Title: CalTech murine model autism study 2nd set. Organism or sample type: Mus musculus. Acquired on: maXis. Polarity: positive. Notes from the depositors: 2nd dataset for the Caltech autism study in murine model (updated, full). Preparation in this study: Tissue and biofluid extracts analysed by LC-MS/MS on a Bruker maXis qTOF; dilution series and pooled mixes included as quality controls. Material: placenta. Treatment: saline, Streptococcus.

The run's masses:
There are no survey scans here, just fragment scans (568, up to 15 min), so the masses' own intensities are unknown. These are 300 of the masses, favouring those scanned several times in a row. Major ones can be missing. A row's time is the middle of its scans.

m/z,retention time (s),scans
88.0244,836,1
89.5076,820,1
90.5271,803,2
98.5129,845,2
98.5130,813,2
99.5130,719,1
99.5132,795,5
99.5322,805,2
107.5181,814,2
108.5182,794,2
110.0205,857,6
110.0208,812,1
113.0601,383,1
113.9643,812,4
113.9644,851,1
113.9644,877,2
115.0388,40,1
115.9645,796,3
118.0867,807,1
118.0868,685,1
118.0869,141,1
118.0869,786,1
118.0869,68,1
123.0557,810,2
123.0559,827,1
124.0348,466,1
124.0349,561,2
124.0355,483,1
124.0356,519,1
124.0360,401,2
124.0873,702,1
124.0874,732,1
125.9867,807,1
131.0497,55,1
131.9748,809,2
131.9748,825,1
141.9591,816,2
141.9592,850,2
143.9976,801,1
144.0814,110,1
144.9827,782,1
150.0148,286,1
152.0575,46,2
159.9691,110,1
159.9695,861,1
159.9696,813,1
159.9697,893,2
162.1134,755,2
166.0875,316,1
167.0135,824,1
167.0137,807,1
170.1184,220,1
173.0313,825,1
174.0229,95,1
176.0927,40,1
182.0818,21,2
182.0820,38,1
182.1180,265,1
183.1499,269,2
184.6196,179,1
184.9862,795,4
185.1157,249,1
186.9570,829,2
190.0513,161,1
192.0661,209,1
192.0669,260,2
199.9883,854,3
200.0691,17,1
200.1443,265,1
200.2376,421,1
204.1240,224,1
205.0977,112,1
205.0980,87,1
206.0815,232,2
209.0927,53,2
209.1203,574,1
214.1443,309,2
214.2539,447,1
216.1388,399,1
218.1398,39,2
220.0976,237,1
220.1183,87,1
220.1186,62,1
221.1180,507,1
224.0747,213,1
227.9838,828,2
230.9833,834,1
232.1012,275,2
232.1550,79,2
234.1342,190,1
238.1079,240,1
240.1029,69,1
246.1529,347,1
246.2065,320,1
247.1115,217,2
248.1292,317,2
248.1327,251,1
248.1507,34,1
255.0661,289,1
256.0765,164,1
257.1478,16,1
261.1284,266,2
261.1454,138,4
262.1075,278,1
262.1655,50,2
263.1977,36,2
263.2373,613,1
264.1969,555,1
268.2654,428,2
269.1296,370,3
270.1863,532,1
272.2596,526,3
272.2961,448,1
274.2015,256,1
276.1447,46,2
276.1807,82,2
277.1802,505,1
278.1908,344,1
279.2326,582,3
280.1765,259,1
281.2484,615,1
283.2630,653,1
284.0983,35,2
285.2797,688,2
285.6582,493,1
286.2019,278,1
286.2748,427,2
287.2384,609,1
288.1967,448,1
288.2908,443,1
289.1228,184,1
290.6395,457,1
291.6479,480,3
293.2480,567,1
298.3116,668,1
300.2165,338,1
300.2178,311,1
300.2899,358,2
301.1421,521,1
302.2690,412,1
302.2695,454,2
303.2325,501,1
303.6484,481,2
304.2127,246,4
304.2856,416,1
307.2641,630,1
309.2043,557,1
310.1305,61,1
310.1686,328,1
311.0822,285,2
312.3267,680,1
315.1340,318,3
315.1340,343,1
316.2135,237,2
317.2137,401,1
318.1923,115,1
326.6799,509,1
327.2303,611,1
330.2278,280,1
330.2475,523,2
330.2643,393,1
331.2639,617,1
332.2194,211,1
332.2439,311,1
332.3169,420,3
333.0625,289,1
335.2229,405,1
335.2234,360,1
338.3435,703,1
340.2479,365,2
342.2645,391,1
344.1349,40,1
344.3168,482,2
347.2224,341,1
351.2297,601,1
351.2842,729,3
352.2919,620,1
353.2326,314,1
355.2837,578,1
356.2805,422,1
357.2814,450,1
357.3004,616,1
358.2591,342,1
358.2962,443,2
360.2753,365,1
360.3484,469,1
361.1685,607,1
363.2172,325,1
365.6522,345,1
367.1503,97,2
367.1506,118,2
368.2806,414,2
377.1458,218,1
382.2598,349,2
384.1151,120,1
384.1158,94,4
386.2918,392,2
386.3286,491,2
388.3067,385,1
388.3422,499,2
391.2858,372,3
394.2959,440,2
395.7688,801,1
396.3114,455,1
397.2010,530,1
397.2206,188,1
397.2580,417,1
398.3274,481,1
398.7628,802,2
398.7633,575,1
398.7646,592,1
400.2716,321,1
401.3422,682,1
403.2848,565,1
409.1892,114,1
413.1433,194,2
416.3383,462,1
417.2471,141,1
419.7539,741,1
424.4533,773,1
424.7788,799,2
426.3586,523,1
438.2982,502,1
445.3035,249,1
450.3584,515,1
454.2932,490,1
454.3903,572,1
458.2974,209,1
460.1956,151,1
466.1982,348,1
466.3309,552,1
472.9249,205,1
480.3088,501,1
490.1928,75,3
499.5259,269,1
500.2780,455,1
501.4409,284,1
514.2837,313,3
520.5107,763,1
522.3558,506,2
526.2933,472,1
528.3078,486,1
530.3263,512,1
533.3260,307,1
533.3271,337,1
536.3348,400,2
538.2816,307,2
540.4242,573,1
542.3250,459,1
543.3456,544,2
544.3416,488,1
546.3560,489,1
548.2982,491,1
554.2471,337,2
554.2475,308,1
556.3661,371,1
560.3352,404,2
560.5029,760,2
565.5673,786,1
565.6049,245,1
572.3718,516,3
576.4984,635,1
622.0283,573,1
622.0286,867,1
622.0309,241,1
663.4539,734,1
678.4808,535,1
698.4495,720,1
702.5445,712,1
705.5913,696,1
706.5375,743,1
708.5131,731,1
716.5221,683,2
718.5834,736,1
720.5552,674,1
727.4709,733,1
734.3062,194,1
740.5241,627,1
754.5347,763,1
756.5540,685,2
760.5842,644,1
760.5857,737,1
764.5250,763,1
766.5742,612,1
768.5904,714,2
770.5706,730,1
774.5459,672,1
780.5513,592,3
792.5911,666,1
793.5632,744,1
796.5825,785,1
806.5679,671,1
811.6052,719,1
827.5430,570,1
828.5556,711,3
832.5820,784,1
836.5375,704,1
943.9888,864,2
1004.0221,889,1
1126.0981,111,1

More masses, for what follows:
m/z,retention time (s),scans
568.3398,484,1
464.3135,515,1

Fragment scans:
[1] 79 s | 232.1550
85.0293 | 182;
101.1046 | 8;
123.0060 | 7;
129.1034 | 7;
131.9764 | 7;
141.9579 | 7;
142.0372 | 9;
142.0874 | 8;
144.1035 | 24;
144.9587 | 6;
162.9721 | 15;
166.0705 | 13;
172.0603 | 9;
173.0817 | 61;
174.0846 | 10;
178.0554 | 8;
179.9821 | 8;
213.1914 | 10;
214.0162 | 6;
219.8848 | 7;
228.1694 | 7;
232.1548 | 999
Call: Level 3: CAR 4:0 | C11H21NO4 | [M+H]+.
Peak formulas, by exact mass:
232.1548: C11H22NO4+ (precursor)
173.0817: C8H13O4+ (loss of C3H9N)
144.1035: C7H14NO2+ (loss of C4H8O2)
142.0874: C7H12NO2+ (loss of C4H10O2)
85.0293: C4H5O2+ (loss of C7H17NO2)

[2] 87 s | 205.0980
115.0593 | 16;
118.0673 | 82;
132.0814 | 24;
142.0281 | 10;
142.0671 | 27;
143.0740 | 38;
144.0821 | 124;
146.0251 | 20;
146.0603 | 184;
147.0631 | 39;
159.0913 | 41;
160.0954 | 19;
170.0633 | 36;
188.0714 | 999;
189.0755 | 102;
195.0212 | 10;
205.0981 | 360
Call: Tryptophan, C11H12N2O2, [M+H]+, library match (level 2). SMILES C(c1c[nH]c2ccccc12)C(N)C(=O)O Ambiguous: O=C(O)CNCc1c[nH]c2ccccc12 fits too. (Organoheterocyclic compounds > Indoles and derivatives).
Peak formulas, by exact mass:
205.0981: C11H13N2O2+ (precursor)
188.0714: C11H10NO2+ (loss of NH3)
159.0913: C10H11N2+ (loss of CH2O2)
146.0603: C9H8NO+ (loss of C2H5NO)
144.0821: C10H10N+ (loss of CH3NO2)
132.0814: C9H10N+ (loss of C2H3NO2)

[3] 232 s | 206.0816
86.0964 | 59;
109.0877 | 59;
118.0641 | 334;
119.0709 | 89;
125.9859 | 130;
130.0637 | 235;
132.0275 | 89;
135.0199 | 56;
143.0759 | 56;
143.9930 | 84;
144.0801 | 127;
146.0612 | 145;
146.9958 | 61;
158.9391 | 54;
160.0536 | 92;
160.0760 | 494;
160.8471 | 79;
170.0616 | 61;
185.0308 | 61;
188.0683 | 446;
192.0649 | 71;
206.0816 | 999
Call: [M+H]+ of C11H11NO3; probably Indolelactic acid, O=C(O)C(O)Cc1c[nH]c2ccccc12 or a near isomer.

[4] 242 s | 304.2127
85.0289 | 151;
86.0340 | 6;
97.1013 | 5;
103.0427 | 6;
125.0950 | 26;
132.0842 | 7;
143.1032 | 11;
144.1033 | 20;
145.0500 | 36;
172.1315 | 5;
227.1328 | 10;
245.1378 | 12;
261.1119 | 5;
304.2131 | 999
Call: acylcarnitine; CAR 8:0;O; C15H29NO5; [M+H]+. The places of the oxygens and of any double bond are not determined.
Peak formulas, by exact mass:
304.2131: C15H30NO5+ (precursor)
245.1378: C12H21O5+ (loss of C3H9N)
145.0500: C6H9O4+ (loss of C9H21NO)
144.1033: C7H14NO2+ (loss of C8H16O3)
85.0289: C4H5O2+

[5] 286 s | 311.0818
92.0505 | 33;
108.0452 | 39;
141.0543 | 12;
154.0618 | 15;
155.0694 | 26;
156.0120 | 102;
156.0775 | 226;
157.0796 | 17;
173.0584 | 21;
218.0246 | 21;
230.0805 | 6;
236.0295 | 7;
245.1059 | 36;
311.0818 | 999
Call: Neutral formula C12H14N4O4S ([M+H]+); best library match Sulfadimethoxine, SMILES COc1cc(NS(=O)(=O)c2ccc(N)cc2)nc(OC)n1. Could also be Sulfadoxine (COc1ncnc(NS(=O)(=O)c2ccc(N)cc2)c1OC).
Peak formulas, by exact mass:
311.0818: C12H15N4O4S+ (precursor)
218.0246: C6H8N3O4S+ (loss of C6H7N)
156.0775: C6H10N3O2+ (loss of C6H5NO2S)
156.0120: C6H6NO2S+ (loss of C6H9N3O2)
155.0694: C6H9N3O2+•
154.0618: C6H8N3O2+ (loss of C6H7NO2S)
108.0452: C6H6NO+
92.0505: C6H6N+

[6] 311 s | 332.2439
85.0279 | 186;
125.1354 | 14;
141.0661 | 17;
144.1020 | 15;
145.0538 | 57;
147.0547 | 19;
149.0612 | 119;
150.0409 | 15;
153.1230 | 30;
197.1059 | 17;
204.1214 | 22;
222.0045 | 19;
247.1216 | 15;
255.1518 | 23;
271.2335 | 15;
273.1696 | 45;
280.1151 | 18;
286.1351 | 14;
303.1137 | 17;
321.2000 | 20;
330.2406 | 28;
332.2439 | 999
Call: Level 3: CAR 10:0;O | C17H33NO5 | [M+H]+.
Peak formulas, by exact mass:
332.2439: C17H34NO5+ (precursor)
273.1696: C14H25O5+ (loss of C3H9N)
150.0409: C4H8NO5+ (loss of C13H26)
149.0612: C9H9O2+
144.1020: C7H14NO2+ (loss of C10H20O3)
85.0279: C4H5O2+

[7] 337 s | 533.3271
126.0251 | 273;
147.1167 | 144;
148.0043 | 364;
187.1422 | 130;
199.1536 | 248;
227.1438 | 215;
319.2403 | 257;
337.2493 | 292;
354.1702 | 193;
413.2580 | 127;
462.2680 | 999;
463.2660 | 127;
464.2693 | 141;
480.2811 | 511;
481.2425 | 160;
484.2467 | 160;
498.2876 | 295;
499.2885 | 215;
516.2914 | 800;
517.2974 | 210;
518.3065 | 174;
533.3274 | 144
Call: [M+NH4]+ of C26H45NO7S; probably Taurocholic acid, CC(CCC(=O)NCCS(=O)(=O)O)C1CCC2C3C(O)CC4CC(O)CCC4(C)C3CC(O)C12C or a near isomer. Likely class: Steroids and steroid derivatives.
Chance of each structure for C26H45NO7S [M+NH4]+:
Taurocholic acid, CC(CCC(=O)NCCS(=O)(=O)O)C1CCC2C3C(O)CC4CC(O)CCC4(C)C3CC(O)C12C 0.48
CC(CCC(=O)NCCS(=O)(=O)O)C1CCC2C3(O)CCC4CC(O)CCC4(C)C3CC(O)C12C 0.08
CC1CC(O)CC2CC(O)C3C(CC(O)C4(C)C(C(C)CCC(=O)NCCS(=O)(=O)O)CCC34)C12 0.03
other 0.41
Peak formulas, by exact mass:
533.3274: C26H49N2O7S+ (precursor)
518.3065: C25H46N2O7S+•
499.2885: C25H43N2O6S+
498.2876: C26H44NO6S+ (loss of H2O + NH3)
480.2811: C26H42NO5S+ (loss of 2 H2O + NH3)
464.2693: C22H42NO7S+ (loss of C4H7N)
463.2660: C25H39N2O4S+
462.2680: C26H40NO4S+
413.2580: C19H41O7S+ (loss of C7H8N2)
337.2493: C19H33N2O3+ (loss of C7H16O4S)
319.2403: C19H31N2O2+
227.1438: C16H19O+
147.1167: C11H15+
126.0251: C5H6N2S+•

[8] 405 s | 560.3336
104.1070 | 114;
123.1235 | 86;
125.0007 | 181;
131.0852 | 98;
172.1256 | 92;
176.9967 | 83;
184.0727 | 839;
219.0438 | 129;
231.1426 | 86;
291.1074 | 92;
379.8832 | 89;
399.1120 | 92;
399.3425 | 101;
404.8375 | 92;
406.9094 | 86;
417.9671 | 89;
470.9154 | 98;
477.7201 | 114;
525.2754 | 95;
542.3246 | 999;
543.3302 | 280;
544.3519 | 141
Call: Likely the lipid LPC 20:4;O (C28H50NO8P, [M+H]+). This scan alone may not settle the call.
Peak formulas, by exact mass:
542.3246: C28H49NO7P+ (loss of H2O)
131.0852: C10H11+
125.0007: C2H6O4P+
104.1070: C5H14NO+

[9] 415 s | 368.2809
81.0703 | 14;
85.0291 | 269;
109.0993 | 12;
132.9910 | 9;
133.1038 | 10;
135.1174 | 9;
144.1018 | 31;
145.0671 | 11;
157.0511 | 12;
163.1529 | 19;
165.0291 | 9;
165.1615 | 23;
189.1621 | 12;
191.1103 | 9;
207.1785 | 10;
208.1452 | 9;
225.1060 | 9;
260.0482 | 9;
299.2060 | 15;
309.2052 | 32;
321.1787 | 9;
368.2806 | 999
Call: Lipid: CAR 14:2 (C21H37NO4, [M+H]+). Double-bond position and branching are not determined.
Peak formulas, by exact mass:
309.2052: C18H29O4+ (loss of C3H9N)
157.0511: C7H9O4+
144.1018: C7H14NO2+
85.0291: C4H5O2+
81.0703: C6H9+

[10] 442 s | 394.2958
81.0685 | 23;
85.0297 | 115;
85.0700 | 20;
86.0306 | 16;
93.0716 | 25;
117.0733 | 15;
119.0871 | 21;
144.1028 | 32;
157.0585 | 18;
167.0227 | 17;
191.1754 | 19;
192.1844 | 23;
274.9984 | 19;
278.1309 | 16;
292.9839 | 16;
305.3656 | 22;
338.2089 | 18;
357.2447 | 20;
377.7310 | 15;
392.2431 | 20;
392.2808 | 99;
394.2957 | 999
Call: Fragments are those of a acylcarnitine. Mass fits CAR 16:3, C23H39NO4, as [M+H]+.
Peak formulas, by exact mass:
394.2957: C23H40NO4+ (precursor)
144.1028: C7H14NO2+
85.0297: C4H5O2+

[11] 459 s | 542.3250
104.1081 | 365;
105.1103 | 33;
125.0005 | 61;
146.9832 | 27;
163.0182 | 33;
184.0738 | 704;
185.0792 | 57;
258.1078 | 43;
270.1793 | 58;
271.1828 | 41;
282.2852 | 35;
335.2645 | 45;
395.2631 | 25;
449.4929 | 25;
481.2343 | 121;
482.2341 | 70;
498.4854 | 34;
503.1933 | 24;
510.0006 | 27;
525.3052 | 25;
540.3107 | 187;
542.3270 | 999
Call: A weak lead: LPC 20:5, C28H48NO7P, [M+H]+.
Peak formulas, by exact mass:
542.3270: C28H49NO7P+ (precursor)
184.0738: C5H15NO4P+
125.0005: C2H6O4P+
104.1081: C5H14NO+

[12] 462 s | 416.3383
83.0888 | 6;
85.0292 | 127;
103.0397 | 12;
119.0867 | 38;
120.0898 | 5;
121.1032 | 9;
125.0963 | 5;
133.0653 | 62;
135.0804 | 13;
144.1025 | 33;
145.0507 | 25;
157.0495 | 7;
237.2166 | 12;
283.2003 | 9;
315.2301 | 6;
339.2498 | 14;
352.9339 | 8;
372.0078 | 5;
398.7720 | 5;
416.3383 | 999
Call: Level 3: CAR 16:0;O | C23H45NO5 | [M+H]+. Only the carbons, unsaturation and extra oxygens of the chain are known.
Peak formulas, by exact mass:
416.3383: C23H46NO5+ (precursor)
157.0495: C7H9O4+
145.0507: C6H9O4+
144.1025: C7H14NO2+
135.0804: C9H11O+
133.0653: C9H9O+
125.0963: C8H13O+
119.0867: C9H11+
103.0397: C4H7O3+
85.0292: C4H5O2+

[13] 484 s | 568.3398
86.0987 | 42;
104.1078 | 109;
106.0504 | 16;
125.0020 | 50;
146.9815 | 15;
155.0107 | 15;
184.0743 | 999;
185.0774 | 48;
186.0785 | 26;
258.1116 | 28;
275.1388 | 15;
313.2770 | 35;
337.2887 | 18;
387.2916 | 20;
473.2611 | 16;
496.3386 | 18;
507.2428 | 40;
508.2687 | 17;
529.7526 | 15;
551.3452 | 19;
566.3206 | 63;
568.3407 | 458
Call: LPC 22:6, C30H50NO7P, [M+H]+; lysophosphatidylcholine by its class-specific fragments.
Peak formulas, by exact mass:
568.3407: C30H51NO7P+ (precursor)
184.0743: C5H15NO4P+
104.1078: C5H14NO+

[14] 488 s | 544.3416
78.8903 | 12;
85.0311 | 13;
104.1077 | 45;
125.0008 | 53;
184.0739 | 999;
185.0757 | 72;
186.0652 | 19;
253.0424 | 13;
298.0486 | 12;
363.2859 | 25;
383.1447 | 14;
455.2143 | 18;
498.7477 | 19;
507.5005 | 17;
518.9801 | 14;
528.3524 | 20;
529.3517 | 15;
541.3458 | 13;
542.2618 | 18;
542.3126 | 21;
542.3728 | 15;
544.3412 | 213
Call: LPC 20:4, C28H50NO7P, [M+H]+; lysophosphatidylcholine by its class-specific fragments.
Peak formulas, by exact mass:
544.3412: C28H51NO7P+ (precursor)
184.0739: C5H15NO4P+
125.0008: C2H6O4P+
104.1077: C5H14NO+

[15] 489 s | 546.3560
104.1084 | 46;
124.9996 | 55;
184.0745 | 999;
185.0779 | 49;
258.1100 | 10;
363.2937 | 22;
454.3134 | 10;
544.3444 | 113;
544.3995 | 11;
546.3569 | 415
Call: lysophosphatidylcholine; LPC 20:3; C28H52NO7P; [M+H]+.
Peak formulas, by exact mass:
546.3569: C28H53NO7P+ (precursor)
184.0745: C5H15NO4P+
124.9996: C2H6O4P+

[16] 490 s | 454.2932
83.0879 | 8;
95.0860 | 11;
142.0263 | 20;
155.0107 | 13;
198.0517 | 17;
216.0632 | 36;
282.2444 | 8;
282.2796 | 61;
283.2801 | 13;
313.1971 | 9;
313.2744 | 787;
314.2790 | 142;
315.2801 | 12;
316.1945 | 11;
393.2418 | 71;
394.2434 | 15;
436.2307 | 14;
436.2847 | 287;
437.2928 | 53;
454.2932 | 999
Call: [M+H]+ of LPE 16:0, C21H44NO7P (rule-based lipid annotation).
Peak formulas, by exact mass:
454.2932: C21H45NO7P+ (precursor)
436.2847: C21H43NO6P+ (loss of H2O)
393.2418: C19H38O6P+ (loss of C2H7NO)
313.2744: C19H37O3+ (loss of C2H8NO4P)
282.2796: C18H36NO+ (loss of C3H9O6P)
216.0632: C5H15NO6P+

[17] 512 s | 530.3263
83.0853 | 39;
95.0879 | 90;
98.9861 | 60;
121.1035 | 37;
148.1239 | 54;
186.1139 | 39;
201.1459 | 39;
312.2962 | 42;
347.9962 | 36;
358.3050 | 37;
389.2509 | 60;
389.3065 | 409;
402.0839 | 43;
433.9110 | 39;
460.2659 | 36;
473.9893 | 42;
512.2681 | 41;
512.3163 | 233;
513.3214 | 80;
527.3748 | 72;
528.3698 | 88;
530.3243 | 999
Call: lysophosphatidylethanolamine; LPE 22:4; C27H48NO7P; [M+H]+.
Peak formulas, by exact mass:
530.3243: C27H49NO7P+ (precursor)
512.3163: C27H47NO6P+ (loss of H2O)
389.3065: C25H41O3+ (loss of C2H8NO4P)
186.1139: C9H16NO3+
83.0853: C6H11+

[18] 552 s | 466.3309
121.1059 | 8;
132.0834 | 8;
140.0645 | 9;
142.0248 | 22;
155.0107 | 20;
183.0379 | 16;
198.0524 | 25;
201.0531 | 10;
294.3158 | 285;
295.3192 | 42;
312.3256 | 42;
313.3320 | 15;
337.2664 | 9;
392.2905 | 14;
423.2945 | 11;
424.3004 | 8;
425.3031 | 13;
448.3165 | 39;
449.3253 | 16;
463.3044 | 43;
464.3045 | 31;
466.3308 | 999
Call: A weak lead: LPE O-18:1, C23H48NO6P, [M+H]+. This scan alone may not settle the call.
Peak formulas, by exact mass:
466.3308: C23H49NO6P+ (precursor)
425.3031: C21H46O6P+ (loss of C2H3N)
312.3256: C20H42NO+ (loss of C3H7O5P)
294.3158: C20H40N+ (loss of C3H9O6P)
198.0524: C5H13NO5P+
155.0107: C3H8O5P+

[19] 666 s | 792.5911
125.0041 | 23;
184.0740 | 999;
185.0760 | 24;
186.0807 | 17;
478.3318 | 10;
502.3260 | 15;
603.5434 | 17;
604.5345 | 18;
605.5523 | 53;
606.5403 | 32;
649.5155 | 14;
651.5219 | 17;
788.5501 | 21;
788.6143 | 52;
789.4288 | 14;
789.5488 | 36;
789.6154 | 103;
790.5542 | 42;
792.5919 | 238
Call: ether phosphatidylcholine; PC O-38:6; C46H82NO7P; [M+H]+.
Peak formulas, by exact mass:
792.5919: C46H83NO7P+ (precursor)
605.5523: C39H73O4+ (loss of C7H10NO3P)
184.0740: C5H15NO4P+

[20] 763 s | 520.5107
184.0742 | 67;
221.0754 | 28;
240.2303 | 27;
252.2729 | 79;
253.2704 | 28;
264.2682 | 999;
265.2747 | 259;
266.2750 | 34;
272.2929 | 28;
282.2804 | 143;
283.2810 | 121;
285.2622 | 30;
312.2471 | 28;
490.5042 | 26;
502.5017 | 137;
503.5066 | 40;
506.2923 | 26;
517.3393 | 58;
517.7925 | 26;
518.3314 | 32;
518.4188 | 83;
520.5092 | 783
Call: The fragments point to ceramide: Cer 18:1;O2/16:0, C34H67NO3, [M+H-H2O]+. Double-bond positions are not determined.
Peak formulas, by exact mass:
520.5092: C34H66NO2+ (precursor)
502.5017: C34H64NO+ (loss of H2O)
282.2804: C18H36NO+
264.2682: C18H34N+

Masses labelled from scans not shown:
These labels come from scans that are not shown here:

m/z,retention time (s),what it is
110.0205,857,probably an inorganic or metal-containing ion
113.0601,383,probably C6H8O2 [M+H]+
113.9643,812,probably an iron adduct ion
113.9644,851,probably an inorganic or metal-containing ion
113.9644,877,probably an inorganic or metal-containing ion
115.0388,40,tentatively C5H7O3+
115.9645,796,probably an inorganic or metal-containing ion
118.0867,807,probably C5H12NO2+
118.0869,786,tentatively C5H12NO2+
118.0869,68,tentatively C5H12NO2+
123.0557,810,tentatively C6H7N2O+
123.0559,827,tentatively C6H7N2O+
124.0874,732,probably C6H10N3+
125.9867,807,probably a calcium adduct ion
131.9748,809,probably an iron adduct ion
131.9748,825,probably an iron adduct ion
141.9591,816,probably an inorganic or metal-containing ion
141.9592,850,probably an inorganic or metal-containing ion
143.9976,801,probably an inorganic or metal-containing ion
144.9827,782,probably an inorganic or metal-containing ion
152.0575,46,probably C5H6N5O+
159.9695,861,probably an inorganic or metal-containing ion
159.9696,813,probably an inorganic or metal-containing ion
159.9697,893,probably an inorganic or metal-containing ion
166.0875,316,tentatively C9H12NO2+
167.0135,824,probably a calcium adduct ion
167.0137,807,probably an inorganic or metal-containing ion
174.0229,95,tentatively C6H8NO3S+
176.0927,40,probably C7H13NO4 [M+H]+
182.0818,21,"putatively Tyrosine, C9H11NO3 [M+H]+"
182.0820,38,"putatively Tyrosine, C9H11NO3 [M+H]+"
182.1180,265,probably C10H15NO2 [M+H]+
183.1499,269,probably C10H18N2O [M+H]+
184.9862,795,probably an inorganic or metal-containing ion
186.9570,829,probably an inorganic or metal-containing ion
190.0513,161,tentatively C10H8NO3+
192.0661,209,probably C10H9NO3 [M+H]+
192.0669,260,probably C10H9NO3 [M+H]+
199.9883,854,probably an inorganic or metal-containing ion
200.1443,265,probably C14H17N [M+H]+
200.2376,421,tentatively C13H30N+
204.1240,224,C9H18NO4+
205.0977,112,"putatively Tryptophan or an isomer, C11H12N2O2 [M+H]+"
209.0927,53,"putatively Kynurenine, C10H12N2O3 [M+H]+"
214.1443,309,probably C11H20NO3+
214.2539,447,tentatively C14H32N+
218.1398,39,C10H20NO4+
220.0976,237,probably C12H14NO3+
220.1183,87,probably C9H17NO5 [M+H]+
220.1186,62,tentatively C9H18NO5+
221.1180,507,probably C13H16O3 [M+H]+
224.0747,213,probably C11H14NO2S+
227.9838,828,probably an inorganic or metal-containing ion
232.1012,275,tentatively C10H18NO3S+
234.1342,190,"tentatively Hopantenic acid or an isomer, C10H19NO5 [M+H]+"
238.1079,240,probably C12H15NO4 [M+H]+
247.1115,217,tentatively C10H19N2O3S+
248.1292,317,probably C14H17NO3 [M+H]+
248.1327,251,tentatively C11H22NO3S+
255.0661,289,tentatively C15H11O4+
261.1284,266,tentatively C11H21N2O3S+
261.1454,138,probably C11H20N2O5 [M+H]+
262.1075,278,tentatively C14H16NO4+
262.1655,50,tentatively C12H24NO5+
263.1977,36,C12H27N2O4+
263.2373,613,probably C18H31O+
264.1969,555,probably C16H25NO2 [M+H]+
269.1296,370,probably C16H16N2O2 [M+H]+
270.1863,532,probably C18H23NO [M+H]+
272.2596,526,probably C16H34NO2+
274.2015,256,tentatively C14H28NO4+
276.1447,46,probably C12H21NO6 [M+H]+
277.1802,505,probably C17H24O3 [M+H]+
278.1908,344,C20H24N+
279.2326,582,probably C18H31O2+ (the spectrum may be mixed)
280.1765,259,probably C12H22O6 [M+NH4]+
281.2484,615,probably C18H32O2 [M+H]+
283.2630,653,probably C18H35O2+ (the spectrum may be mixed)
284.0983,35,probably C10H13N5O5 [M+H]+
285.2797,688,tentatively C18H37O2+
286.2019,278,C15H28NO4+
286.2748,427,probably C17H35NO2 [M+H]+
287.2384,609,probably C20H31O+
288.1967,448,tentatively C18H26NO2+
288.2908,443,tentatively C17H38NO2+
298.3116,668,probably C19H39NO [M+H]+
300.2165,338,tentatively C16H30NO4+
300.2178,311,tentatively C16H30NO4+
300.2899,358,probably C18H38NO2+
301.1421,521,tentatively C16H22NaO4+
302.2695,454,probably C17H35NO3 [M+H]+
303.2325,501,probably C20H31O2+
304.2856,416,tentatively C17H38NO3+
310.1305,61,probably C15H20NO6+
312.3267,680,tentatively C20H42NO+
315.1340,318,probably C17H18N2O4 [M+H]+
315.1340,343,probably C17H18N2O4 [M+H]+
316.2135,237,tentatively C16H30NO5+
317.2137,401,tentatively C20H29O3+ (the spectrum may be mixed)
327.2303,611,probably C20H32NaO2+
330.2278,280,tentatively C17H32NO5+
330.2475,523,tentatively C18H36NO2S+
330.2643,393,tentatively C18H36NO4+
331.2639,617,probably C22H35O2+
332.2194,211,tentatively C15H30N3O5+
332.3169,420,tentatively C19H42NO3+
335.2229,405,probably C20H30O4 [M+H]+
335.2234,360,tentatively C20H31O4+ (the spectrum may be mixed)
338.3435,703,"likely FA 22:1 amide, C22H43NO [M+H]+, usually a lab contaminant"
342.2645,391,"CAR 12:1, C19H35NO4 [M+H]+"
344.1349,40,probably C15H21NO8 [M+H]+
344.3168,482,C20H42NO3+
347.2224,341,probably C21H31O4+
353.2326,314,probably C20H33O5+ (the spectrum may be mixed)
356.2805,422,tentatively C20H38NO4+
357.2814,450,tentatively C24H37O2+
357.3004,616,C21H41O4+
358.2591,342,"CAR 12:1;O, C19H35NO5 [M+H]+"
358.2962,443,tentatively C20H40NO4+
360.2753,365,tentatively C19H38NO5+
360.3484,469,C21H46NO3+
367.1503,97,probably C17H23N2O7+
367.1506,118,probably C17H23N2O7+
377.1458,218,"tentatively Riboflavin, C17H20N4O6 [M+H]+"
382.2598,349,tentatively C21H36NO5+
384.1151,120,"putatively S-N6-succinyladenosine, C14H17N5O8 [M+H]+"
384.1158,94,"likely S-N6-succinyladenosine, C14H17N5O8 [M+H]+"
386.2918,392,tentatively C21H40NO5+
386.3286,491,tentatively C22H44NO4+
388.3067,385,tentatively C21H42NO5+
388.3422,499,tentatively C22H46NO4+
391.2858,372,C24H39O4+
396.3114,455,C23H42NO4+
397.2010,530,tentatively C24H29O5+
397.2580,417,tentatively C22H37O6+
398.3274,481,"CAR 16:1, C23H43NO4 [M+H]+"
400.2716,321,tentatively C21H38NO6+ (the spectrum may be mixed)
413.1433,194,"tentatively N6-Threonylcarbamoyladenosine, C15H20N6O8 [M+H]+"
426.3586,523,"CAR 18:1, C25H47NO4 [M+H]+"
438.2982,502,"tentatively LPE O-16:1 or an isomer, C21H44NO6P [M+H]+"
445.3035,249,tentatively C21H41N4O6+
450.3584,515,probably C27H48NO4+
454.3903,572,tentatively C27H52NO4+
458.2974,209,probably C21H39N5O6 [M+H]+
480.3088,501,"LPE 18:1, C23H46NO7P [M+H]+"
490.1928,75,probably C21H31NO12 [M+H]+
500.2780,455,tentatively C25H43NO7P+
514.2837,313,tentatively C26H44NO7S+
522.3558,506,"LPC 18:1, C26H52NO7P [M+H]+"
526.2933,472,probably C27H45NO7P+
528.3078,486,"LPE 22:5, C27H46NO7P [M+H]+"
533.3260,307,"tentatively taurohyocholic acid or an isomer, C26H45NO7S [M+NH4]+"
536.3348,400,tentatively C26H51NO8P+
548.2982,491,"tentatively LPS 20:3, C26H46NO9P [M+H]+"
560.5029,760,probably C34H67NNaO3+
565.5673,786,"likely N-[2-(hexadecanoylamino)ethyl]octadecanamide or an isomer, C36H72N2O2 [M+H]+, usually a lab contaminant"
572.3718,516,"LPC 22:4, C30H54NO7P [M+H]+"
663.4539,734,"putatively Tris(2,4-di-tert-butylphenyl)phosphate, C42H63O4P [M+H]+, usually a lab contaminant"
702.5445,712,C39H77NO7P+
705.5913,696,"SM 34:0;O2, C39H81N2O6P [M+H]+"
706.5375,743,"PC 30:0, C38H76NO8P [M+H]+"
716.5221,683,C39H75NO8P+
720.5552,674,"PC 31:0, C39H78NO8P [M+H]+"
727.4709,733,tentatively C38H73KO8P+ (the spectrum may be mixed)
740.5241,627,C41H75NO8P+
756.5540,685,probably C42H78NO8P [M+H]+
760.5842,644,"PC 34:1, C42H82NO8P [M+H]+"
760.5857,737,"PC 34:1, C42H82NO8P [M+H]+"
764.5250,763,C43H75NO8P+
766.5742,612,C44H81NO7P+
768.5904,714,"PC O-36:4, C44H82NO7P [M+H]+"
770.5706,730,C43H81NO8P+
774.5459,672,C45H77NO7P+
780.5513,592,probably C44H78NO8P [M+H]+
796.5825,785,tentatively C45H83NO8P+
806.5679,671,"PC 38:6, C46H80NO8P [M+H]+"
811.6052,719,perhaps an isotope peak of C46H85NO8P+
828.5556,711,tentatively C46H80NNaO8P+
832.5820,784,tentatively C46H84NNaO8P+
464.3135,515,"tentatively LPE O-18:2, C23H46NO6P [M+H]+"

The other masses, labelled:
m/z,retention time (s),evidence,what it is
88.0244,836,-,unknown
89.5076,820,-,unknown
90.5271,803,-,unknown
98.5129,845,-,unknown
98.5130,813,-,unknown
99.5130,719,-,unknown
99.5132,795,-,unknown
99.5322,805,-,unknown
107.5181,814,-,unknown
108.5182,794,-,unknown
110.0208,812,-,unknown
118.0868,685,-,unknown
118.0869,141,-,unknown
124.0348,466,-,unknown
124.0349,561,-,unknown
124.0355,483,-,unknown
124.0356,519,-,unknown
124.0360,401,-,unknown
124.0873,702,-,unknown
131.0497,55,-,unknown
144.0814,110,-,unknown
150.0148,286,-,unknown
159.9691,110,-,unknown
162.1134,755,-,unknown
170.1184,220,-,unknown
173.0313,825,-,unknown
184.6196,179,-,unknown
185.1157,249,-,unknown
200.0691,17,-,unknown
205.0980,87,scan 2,"putatively Tryptophan or an isomer, C11H12N2O2 [M+H]+"
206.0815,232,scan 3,"likely Indolelactic acid or an isomer, C11H11NO3 [M+H]+"
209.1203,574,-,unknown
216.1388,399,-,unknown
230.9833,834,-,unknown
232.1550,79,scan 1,"CAR 4:0, C11H21NO4 [M+H]+"
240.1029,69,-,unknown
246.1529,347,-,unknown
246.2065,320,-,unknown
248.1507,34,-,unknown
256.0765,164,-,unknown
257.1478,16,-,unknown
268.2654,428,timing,probably [M+H-H2O]+ of the molecule that gives 286.2748 (C17H35NO2)
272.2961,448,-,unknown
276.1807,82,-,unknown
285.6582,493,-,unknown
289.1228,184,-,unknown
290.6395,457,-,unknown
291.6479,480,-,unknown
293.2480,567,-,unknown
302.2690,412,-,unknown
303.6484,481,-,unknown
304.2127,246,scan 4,"CAR 8:0;O, C15H29NO5 [M+H]+"
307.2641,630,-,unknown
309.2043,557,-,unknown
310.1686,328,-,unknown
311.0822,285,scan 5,"putatively Sulfadimethoxine or an isomer, C12H14N4O4S [M+H]+, often an added standard"
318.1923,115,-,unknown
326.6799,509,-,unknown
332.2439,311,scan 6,"CAR 10:0;O, C17H33NO5 [M+H]+"
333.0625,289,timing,"probably [M+Na]+ of the molecule that gives 311.0822 (putatively Sulfadimethoxine or an isomer), often an added standard"
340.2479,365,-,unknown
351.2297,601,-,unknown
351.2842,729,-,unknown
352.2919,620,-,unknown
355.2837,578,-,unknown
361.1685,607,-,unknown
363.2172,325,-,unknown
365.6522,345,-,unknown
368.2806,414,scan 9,"CAR 14:2, C21H37NO4 [M+H]+"
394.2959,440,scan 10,"CAR 16:3, C23H39NO4 [M+H]+"
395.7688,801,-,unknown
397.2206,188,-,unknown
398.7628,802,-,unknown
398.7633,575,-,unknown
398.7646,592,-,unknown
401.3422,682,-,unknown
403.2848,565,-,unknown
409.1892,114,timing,probably [2M+H]+ of the molecule that gives 205.0977 (putatively Tryptophan or an isomer)
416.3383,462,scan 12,"CAR 16:0;O, C23H45NO5 [M+H]+"
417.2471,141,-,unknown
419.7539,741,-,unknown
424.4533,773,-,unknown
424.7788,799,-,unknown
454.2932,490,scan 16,"LPE 16:0, C21H44NO7P [M+H]+"
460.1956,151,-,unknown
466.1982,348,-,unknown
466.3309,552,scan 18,"tentatively LPE O-18:1, C23H48NO6P [M+H]+"
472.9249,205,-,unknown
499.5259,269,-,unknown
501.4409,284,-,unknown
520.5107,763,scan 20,"Cer 18:1;O2/16:0, C34H67NO3 [M+H-H2O]+"
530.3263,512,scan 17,"LPE 22:4, C27H48NO7P [M+H]+"
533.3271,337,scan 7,"likely Taurocholic acid or an isomer, C26H45NO7S [M+NH4]+"
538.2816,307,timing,probably [M+Na]+ of the molecule that gives 533.3260 (tentatively taurohyocholic acid or an isomer)
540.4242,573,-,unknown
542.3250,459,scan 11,"tentatively LPC 20:5, C28H48NO7P [M+H]+"
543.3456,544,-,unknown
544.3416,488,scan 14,"LPC 20:4, C28H50NO7P [M+H]+"
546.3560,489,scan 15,"LPC 20:3, C28H52NO7P [M+H]+"
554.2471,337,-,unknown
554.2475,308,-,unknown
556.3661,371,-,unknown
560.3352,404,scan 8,"likely LPC 20:4;O, C28H50NO8P [M+H]+"
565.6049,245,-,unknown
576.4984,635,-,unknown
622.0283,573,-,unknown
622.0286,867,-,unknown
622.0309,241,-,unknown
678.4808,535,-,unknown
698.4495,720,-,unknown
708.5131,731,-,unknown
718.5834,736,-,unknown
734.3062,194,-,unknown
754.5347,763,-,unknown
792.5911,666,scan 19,"PC O-38:6, C46H82NO7P [M+H]+"
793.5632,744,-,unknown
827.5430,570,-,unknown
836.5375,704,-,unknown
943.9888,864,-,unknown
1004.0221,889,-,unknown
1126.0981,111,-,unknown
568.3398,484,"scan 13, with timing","LPC 22:6, C30H50NO7P [M+H]+, though it may just be [M+Na]+ of the molecule that gives 546.3560 (LPC 20:3)"

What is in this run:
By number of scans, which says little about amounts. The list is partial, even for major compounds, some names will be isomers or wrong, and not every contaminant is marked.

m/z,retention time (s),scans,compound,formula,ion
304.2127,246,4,CAR 8:0;O,C15H29NO5,[M+H]+
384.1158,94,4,likely S-N6-succinyladenosine,C14H17N5O8,[M+H]+
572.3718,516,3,LPC 22:4,C30H54NO7P,[M+H]+
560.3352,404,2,likely LPC 20:4;O,C28H50NO8P,[M+H]+
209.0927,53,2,putatively Kynurenine,C10H12N2O3,[M+H]+
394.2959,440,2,CAR 16:3,C23H39NO4,[M+H]+
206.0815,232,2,likely Indolelactic acid or an isomer,C11H11NO3,[M+H]+
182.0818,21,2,putatively Tyrosine,C9H11NO3,[M+H]+
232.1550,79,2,CAR 4:0,C11H21NO4,[M+H]+
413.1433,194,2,tentatively N6-Threonylcarbamoyladenosine,C15H20N6O8,[M+H]+
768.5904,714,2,PC O-36:4,C44H82NO7P,[M+H]+
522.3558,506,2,LPC 18:1,C26H52NO7P,[M+H]+
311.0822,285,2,"putatively Sulfadimethoxine or an isomer, often an added standard",C12H14N4O4S,[M+H]+
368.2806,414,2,CAR 14:2,C21H37NO4,[M+H]+
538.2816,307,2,tentatively taurohyocholic acid or an isomer,C26H45NO7S,probably [M+Na]+
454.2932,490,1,LPE 16:0,C21H44NO7P,[M+H]+
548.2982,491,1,tentatively LPS 20:3,C26H46NO9P,[M+H]+
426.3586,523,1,CAR 18:1,C25H47NO4,[M+H]+
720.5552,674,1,PC 31:0,C39H78NO8P,[M+H]+
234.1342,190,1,tentatively Hopantenic acid or an isomer,C10H19NO5,[M+H]+
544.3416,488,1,LPC 20:4,C28H50NO7P,[M+H]+
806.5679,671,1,PC 38:6,C46H80NO8P,[M+H]+
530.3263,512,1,LPE 22:4,C27H48NO7P,[M+H]+
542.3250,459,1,tentatively LPC 20:5,C28H48NO7P,[M+H]+
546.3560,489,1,LPC 20:3,C28H52NO7P,[M+H]+
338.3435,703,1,"likely FA 22:1 amide, usually a lab contaminant",C22H43NO,[M+H]+
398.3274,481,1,CAR 16:1,C23H43NO4,[M+H]+
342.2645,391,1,CAR 12:1,C19H35NO4,[M+H]+
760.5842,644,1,PC 34:1,C42H82NO8P,[M+H]+
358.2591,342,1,CAR 12:1;O,C19H35NO5,[M+H]+
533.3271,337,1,likely Taurocholic acid or an isomer,C26H45NO7S,[M+NH4]+
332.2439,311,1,CAR 10:0;O,C17H33NO5,[M+H]+
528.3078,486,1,LPE 22:5,C27H46NO7P,[M+H]+
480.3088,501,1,LPE 18:1,C23H46NO7P,[M+H]+
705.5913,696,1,SM 34:0;O2,C39H81N2O6P,[M+H]+
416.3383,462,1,CAR 16:0;O,C23H45NO5,[M+H]+
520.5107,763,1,Cer 18:1;O2/16:0,C34H67NO3,[M+H-H2O]+
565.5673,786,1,"likely N-[2-(hexadecanoylamino)ethyl]octadecanamide or an isomer, usually a lab contaminant",C36H72N2O2,[M+H]+
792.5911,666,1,PC O-38:6,C46H82NO7P,[M+H]+
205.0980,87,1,putatively Tryptophan or an isomer,C11H12N2O2,[M+H]+
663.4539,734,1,"putatively Tris(2,4-di-tert-butylphenyl)phosphate, usually a lab contaminant",C42H63O4P,[M+H]+
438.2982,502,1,tentatively LPE O-16:1 or an isomer,C21H44NO6P,[M+H]+
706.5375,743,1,PC 30:0,C38H76NO8P,[M+H]+
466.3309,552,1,tentatively LPE O-18:1,C23H48NO6P,[M+H]+
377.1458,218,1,tentatively Riboflavin,C17H20N4O6,[M+H]+
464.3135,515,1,tentatively LPE O-18:2,C23H46NO6P,[M+H]+